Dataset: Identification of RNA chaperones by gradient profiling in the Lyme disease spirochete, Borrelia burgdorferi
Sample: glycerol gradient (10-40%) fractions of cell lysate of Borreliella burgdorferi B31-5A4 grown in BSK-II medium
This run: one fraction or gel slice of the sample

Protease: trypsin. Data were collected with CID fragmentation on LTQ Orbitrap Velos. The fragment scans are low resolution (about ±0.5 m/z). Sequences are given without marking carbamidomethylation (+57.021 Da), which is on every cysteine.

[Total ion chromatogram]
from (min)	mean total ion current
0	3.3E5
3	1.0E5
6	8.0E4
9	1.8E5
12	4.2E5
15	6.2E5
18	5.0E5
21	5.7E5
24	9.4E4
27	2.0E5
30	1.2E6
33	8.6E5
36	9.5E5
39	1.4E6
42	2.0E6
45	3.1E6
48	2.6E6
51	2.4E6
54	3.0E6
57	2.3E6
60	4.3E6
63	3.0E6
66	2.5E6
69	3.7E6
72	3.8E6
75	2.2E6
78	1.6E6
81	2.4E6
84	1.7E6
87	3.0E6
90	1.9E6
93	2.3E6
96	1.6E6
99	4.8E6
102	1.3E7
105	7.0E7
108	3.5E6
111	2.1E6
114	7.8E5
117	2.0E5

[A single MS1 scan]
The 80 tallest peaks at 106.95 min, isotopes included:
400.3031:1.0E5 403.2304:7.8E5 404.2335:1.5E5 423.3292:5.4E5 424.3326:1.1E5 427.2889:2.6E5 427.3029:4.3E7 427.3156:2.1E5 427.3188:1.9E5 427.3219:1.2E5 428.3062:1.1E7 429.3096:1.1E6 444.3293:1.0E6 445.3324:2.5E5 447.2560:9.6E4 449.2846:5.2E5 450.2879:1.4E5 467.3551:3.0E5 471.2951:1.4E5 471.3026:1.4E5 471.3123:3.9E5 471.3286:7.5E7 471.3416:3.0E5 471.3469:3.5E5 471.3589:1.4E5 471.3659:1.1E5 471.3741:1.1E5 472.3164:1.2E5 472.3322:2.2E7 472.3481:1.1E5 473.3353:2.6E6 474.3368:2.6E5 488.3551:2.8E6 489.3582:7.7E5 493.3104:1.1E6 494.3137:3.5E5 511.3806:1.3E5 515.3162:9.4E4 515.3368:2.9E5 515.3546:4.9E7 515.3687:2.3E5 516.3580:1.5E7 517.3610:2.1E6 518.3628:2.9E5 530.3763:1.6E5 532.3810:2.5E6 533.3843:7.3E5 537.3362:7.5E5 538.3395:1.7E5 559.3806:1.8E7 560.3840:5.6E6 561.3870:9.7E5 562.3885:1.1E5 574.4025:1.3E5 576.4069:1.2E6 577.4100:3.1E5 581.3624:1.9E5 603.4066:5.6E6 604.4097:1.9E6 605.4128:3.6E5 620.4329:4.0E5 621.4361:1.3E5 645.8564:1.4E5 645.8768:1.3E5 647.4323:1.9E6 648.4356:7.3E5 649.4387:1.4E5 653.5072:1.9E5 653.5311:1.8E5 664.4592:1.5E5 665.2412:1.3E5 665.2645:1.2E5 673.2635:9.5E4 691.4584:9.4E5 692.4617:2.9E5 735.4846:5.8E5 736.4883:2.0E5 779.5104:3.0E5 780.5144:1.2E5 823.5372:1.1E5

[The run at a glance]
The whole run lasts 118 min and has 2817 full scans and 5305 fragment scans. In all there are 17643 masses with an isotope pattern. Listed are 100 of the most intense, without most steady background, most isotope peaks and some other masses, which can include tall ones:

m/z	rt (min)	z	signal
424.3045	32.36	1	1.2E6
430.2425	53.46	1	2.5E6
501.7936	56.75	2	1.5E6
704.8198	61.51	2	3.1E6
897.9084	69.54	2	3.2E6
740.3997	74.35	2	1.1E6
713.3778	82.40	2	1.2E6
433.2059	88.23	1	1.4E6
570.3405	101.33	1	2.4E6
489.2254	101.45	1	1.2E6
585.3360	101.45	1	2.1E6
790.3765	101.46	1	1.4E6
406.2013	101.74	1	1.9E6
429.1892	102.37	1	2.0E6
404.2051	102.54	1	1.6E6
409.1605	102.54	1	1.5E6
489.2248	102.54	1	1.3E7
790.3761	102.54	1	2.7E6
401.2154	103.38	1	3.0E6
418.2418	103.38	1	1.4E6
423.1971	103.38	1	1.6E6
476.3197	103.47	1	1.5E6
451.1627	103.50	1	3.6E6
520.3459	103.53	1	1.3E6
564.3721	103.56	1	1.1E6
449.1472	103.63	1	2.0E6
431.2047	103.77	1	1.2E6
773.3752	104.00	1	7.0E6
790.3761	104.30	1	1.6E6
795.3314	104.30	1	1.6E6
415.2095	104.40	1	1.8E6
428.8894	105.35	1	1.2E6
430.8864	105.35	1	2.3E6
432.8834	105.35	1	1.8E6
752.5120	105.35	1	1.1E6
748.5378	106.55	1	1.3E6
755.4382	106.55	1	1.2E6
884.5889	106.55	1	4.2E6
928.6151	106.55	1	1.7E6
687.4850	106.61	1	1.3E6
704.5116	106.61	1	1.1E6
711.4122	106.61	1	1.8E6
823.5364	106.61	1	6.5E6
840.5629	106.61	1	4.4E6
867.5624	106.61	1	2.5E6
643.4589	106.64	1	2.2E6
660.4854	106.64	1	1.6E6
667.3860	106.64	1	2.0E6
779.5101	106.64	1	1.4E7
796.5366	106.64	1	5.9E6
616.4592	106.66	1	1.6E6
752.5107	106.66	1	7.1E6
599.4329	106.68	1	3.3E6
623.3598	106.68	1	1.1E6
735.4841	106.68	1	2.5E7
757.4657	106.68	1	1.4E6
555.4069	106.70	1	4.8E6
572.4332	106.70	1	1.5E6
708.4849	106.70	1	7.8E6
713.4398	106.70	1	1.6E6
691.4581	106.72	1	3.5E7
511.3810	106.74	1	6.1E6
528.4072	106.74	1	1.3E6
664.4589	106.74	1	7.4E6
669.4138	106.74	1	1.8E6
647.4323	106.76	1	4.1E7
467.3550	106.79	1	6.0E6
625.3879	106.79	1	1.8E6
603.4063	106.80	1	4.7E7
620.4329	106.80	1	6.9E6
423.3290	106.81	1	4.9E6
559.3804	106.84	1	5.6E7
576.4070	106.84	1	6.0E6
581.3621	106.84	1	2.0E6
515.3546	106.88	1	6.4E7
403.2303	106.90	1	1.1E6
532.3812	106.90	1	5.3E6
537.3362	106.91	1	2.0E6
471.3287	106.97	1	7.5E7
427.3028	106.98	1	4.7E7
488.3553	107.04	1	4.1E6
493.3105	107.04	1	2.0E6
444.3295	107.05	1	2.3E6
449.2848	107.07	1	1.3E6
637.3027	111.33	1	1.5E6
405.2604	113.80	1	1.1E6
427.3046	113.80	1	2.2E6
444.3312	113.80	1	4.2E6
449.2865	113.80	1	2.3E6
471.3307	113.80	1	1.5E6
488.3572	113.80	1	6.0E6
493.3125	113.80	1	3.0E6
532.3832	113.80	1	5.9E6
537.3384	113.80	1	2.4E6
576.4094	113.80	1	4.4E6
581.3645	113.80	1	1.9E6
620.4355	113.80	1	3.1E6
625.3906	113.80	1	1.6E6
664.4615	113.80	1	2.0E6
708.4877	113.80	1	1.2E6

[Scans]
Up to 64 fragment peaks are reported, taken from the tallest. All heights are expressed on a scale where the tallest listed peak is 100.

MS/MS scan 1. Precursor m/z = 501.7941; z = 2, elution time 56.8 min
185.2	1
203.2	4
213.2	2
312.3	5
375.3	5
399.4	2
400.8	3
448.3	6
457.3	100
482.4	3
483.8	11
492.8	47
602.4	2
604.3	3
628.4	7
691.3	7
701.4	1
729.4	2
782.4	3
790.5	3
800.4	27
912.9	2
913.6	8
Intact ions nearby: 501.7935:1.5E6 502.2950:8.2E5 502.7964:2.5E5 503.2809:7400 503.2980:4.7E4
Peak annotations:
203.2 → y2
375.3 → y4
604.3 → y6
691.3 → y7
790.5 → y8
213.2 → b2
312.3 → b3
399.4 → b4
628.4 → b6
729.4 → b7
800.4 → b8
913.6 → b9
482.4 → b5-H2O
782.4 → b8-H2O
492.8 → prec-H2O++
Possible identities:
- LVVSTQTALA [99%]
Protein: Albumin (ALB, P02769, Bos taurus), a common contaminant

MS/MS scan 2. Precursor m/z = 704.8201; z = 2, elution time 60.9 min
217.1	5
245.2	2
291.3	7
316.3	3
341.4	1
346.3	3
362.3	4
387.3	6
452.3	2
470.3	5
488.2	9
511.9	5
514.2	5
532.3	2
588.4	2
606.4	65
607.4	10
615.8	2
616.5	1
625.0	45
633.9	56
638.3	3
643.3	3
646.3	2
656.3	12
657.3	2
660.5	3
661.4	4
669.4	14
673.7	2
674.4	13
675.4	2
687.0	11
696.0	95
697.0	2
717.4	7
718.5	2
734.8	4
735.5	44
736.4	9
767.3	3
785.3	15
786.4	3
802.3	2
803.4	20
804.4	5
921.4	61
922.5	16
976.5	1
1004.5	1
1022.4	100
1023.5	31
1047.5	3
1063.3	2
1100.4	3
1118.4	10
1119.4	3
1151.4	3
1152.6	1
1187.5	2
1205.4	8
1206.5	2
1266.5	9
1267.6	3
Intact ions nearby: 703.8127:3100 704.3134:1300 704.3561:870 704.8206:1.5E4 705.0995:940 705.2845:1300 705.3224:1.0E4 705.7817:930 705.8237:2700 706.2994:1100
Peak annotations:
291.3 → y3
362.3 → y4
606.4 → y6
735.5 → y7
921.4 → y8
1022.4 → y9
511.9 → y9++
1151.4 → y10
1266.5 → y11
633.9 → y11++
669.4 → y12++
387.3 → b4
488.2 → b5
674.4 → b6
803.4 → b7
1047.5 → b9
1118.4 → b10
1205.4 → b11
717.4 → y7-H2O
625.0 → y11-H2O++
470.3 → b5-H2O
656.3 → b6-H2O
785.3 → b7-H2O
1100.4 → b10-H2O
1187.5 → b11-H2O
696.0 → prec-H2O++
607.4 → y6 iso1
657.3 → b6-H2O iso1
675.4 → b6 iso1
736.4 → y7 iso1
786.4 → b7-H2O iso1
804.4 → b7 iso1
922.5 → y8 iso1
1023.5 → y9 iso1
1119.4 → b10 iso1
1152.6 → y10 iso1
1206.5 → b11 iso1
1267.6 → y11 iso1
Possible identities:
- AADETWEPFASGK [99%]
Protein: Transthyretin (TTR, O46375, Bos taurus), a common contaminant

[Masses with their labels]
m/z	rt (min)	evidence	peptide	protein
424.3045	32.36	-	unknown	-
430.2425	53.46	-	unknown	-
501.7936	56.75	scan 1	LVVSTQTALA	ALB of Bos taurus, a contaminant
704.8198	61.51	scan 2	AADETWEPFASGK	TTR of Bos taurus, a contaminant
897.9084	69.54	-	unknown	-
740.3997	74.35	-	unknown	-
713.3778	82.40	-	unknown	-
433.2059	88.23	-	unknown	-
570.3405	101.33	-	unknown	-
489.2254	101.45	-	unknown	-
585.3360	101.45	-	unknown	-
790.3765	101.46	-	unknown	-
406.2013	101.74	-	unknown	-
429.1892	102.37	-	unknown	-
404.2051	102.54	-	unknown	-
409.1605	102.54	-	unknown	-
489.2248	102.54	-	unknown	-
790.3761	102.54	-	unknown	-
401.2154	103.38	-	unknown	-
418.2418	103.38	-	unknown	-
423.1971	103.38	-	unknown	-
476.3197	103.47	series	probably a PEG-type polymer or detergent, one of a series with steps of C2H4O	-
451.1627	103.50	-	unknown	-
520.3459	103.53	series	probably a PEG-type polymer or detergent, one of a series with steps of C2H4O	-
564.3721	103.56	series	probably a PEG-type polymer or detergent, one of a series with steps of C2H4O	-
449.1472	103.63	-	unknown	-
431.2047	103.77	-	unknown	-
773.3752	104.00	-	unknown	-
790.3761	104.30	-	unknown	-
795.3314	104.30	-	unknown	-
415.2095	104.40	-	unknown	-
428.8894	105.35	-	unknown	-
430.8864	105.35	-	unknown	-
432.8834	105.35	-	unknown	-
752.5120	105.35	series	probably a PEG-type polymer or detergent, one of a series with steps of C2H4O	-
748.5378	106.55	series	probably a PEG-type polymer or detergent, one of a series with steps of C2H4O	-
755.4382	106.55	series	probably a PEG-type polymer or detergent, one of a series with steps of C2H4O	-
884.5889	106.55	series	probably a PEG-type polymer or detergent, one of a series with steps of C2H4O	-
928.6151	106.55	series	probably a PEG-type polymer or detergent, one of a series with steps of C2H4O	-
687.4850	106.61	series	probably a PEG-type polymer or detergent, one of a series with steps of C2H4O	-
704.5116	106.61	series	probably a PEG-type polymer or detergent, one of a series with steps of C2H4O	-
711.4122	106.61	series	probably a PEG-type polymer or detergent, one of a series with steps of C2H4O	-
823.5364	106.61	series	probably a PEG-type polymer or detergent, one of a series with steps of C2H4O	-
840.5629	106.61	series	probably a PEG-type polymer or detergent, one of a series with steps of C2H4O	-
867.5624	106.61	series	probably a PEG-type polymer or detergent, one of a series with steps of C2H4O	-
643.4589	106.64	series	probably a PEG-type polymer or detergent, one of a series with steps of C2H4O	-
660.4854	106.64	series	probably a PEG-type polymer or detergent, one of a series with steps of C2H4O	-
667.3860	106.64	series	probably a PEG-type polymer or detergent, one of a series with steps of C2H4O	-
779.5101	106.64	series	probably a PEG-type polymer or detergent, one of a series with steps of C2H4O	-
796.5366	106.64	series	probably a PEG-type polymer or detergent, one of a series with steps of C2H4O	-
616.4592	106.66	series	probably a PEG-type polymer or detergent, one of a series with steps of C2H4O	-
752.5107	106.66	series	probably a PEG-type polymer or detergent, one of a series with steps of C2H4O	-
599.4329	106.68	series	probably a PEG-type polymer or detergent, one of a series with steps of C2H4O	-
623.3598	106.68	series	probably a PEG-type polymer or detergent, one of a series with steps of C2H4O	-
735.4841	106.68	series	probably a PEG-type polymer or detergent, one of a series with steps of C2H4O	-
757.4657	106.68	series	probably a PEG-type polymer or detergent, one of a series with steps of C2H4O	-
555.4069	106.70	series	probably a PEG-type polymer or detergent, one of a series with steps of C2H4O	-
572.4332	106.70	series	probably a PEG-type polymer or detergent, one of a series with steps of C2H4O	-
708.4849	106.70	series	probably a PEG-type polymer or detergent, one of a series with steps of C2H4O	-
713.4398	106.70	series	probably a PEG-type polymer or detergent, one of a series with steps of C2H4O	-
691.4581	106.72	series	probably a PEG-type polymer or detergent, one of a series with steps of C2H4O	-
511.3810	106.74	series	probably a PEG-type polymer or detergent, one of a series with steps of C2H4O	-
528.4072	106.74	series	probably a PEG-type polymer or detergent, one of a series with steps of C2H4O	-
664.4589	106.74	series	probably a PEG-type polymer or detergent, one of a series with steps of C2H4O	-
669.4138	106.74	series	probably a PEG-type polymer or detergent, one of a series with steps of C2H4O	-
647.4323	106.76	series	probably a PEG-type polymer or detergent, one of a series with steps of C2H4O	-
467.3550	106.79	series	probably a PEG-type polymer or detergent, one of a series with steps of C2H4O	-
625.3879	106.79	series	probably a PEG-type polymer or detergent, one of a series with steps of C2H4O	-
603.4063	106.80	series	probably a PEG-type polymer or detergent, one of a series with steps of C2H4O	-
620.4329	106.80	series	probably a PEG-type polymer or detergent, one of a series with steps of C2H4O	-
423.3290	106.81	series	probably a PEG-type polymer or detergent, one of a series with steps of C2H4O	-
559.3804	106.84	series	probably a PEG-type polymer or detergent, one of a series with steps of C2H4O	-
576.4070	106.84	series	probably a PEG-type polymer or detergent, one of a series with steps of C2H4O	-
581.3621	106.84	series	probably a PEG-type polymer or detergent, one of a series with steps of C2H4O	-
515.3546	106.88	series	probably a PEG-type polymer or detergent, one of a series with steps of C2H4O	-
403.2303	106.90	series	probably a PEG-type polymer or detergent, one of a series with steps of C2H4O	-
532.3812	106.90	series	probably a PEG-type polymer or detergent, one of a series with steps of C2H4O	-
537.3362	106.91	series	probably a PEG-type polymer or detergent, one of a series with steps of C2H4O	-
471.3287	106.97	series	probably a PEG-type polymer or detergent, one of a series with steps of C2H4O	-
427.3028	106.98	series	probably a PEG-type polymer or detergent, one of a series with steps of C2H4O	-
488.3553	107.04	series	probably a PEG-type polymer or detergent, one of a series with steps of C2H4O	-
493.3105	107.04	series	probably a PEG-type polymer or detergent, one of a series with steps of C2H4O	-
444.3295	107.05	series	probably a PEG-type polymer or detergent, one of a series with steps of C2H4O	-
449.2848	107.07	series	probably a PEG-type polymer or detergent, one of a series with steps of C2H4O	-
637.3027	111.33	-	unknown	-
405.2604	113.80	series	probably a PEG-type polymer or detergent, one of a series with steps of C2H4O	-
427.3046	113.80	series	probably a PEG-type polymer or detergent, one of a series with steps of C2H4O	-
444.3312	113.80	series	probably a PEG-type polymer or detergent, one of a series with steps of C2H4O	-
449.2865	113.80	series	probably a PEG-type polymer or detergent, one of a series with steps of C2H4O	-
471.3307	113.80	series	probably a PEG-type polymer or detergent, one of a series with steps of C2H4O	-
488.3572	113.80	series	probably a PEG-type polymer or detergent, one of a series with steps of C2H4O	-
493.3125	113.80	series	probably a PEG-type polymer or detergent, one of a series with steps of C2H4O	-
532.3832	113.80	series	probably a PEG-type polymer or detergent, one of a series with steps of C2H4O	-
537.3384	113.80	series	probably a PEG-type polymer or detergent, one of a series with steps of C2H4O	-
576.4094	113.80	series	probably a PEG-type polymer or detergent, one of a series with steps of C2H4O	-
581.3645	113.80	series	probably a PEG-type polymer or detergent, one of a series with steps of C2H4O	-
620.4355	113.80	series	probably a PEG-type polymer or detergent, one of a series with steps of C2H4O	-
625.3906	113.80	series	probably a PEG-type polymer or detergent, one of a series with steps of C2H4O	-
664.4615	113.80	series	probably a PEG-type polymer or detergent, one of a series with steps of C2H4O	-
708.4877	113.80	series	probably a PEG-type polymer or detergent, one of a series with steps of C2H4O	-

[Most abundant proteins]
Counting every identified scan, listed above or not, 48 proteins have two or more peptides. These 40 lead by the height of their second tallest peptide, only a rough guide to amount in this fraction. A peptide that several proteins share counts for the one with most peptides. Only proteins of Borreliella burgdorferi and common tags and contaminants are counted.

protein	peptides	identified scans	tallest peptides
Albumin (ALB, P02769, Bos taurus), a common contaminant	97	148	1.5E6 8.5E5 7.0E5
Transthyretin (TTR, O46375, Bos taurus), a common contaminant	39	79	3.1E6 8.4E5 5.6E5
Outer surface protein A (ospA, P0CL66)	50	86	4.8E5 3.5E5 3.4E5
Co-chaperonin GroES (groES, O51683)	14	22	3.1E5 2.3E5 1.3E5
Chaperone protein DnaK (dnaK, P0C922)	45	66	1.9E5 1.9E5 8.6E4
Flagellar filament 41 kDa core protein (fla, P11089)	23	51	4.1E5 1.5E5 1.2E5
Antithrombin-III (SERPINC1, P41361, Bos taurus), a common contaminant	14	23	2.0E5 1.3E5 3.5E4
Single-stranded DNA-binding protein (ssb, O51141)	10	14	2.0E5 1.1E5 2.7E4
Chemotaxis response regulator (BB_0570, O51517)	10	18	1.5E5 9.3E4 8.7E4
Putative outer membrane protein BBA03 (BB_A03, Q44849)	9	15	1.2E5 9.1E4 5.3E4
KTSC domain-containing protein (BbuZS7_0551, A0A0H3C1V9)	7	11	2.4E5 8.0E4 6.4E4
Thioredoxin (trxA, O51088)	6	7	1.3E5 7.2E4 1.0E4
Glyceraldehyde-3-phosphate dehydrogenase (gap, P46795)	9	10	1.4E5 6.5E4 2.4E4
Complement C3 (C3, Q2UVX4, Bos taurus), a common contaminant	6	8	6.7E4 6.4E4 5.0E4
Large ribosomal subunit protein bL12 (rplL, O51351)	4	8	1.2E5 5.5E4 4.2E4
Basic membrane protein (BB_0108, O51135)	13	14	2.3E5 5.3E4 2.5E4
Apolipoprotein A-I (APOA1, P15497, Bos taurus), a common contaminant	4	5	5.4E4 4.5E4 8900
Phosphocarrier protein HPr (ptsH, O51507)	7	8	7.6E4 4.4E4 1.8E4
Outer surface protein D (OspD) (ospD, H7C7Q2)	13	16	5.9E4 3.5E4 2.1E4
Alpha-1-antiproteinase (SERPINA1, P34955, Bos taurus), a common contaminant	7	7	5.5E4 3.4E4 2.2E4
Ribosome-recycling factor (frr, O51147)	10	11	3.6E4 2.6E4 2.3E4
Immunogenic protein P37 (BB_K45, O50846)	4	4	3.2E4 2.2E4 9500
Outer surface protein B (ospB, P17739)	10	11	2.5E4 2.0E4 2.0E4
Trypsin (P00761, Sus scrofa), a common contaminant	5	6	1.9E6 1.9E4 1.4E4
Protein GrpE (grpE, P28609)	10	13	2.7E4 1.6E4 1.6E4
Acyl carrier protein (acpP, O51647)	3	6	2.1E4 1.5E4 9100
6.6 kDa lipoprotein (Q57472)	8	11	3.2E4 1.4E4 1.2E4
Keratin, type II cytoskeletal 1 (KRT1, P04264, Homo sapiens), a common contaminant	5	5	1.9E4 1.4E4 9300
Putative phosphotransferase enzyme IIB component BB_0367 (BB_0367, O51340)	5	6	1.9E4 1.3E4 5800
PTS system, cellobiose-specific IIA component (H7C637)	4	4	1.8E4 1.3E4 1300
Outer membrane protein (BB_0796, O51736)	4	4	1.1E4 1.1E4 6300
Transcriptional/translational repressor BpuR (bpuR, O51076)	6	9	2.1E4 1.0E4 1.0E4
Prothrombin (F2, P00735, Bos taurus), a common contaminant	3	3	9300 8200 5200
Flagellar motor switch protein FliN (fliN, Q44903)	4	4	1.2E4 7200 5000
Methionine--tRNA ligase (metG, Q44951)	2	4	2.0E4 6200
Chaperonin GroEL (groEL, P0C923)	4	5	7100 6000 5500
Beta-casein (CSN2, P02666, Bos taurus), a common contaminant	3	3	1.3E4 6000 1300
Keratin, type I cytoskeletal 10 (KRT10, P13645, Homo sapiens), a common contaminant	3	4	6400 5700 3400
Uncharacterized protein (BB_0238, O51254)	3	3	1.3E4 5700 1400
Nucleoid-associated protein EbfC (ebfC, O51418)	2	2	3.4E4 5600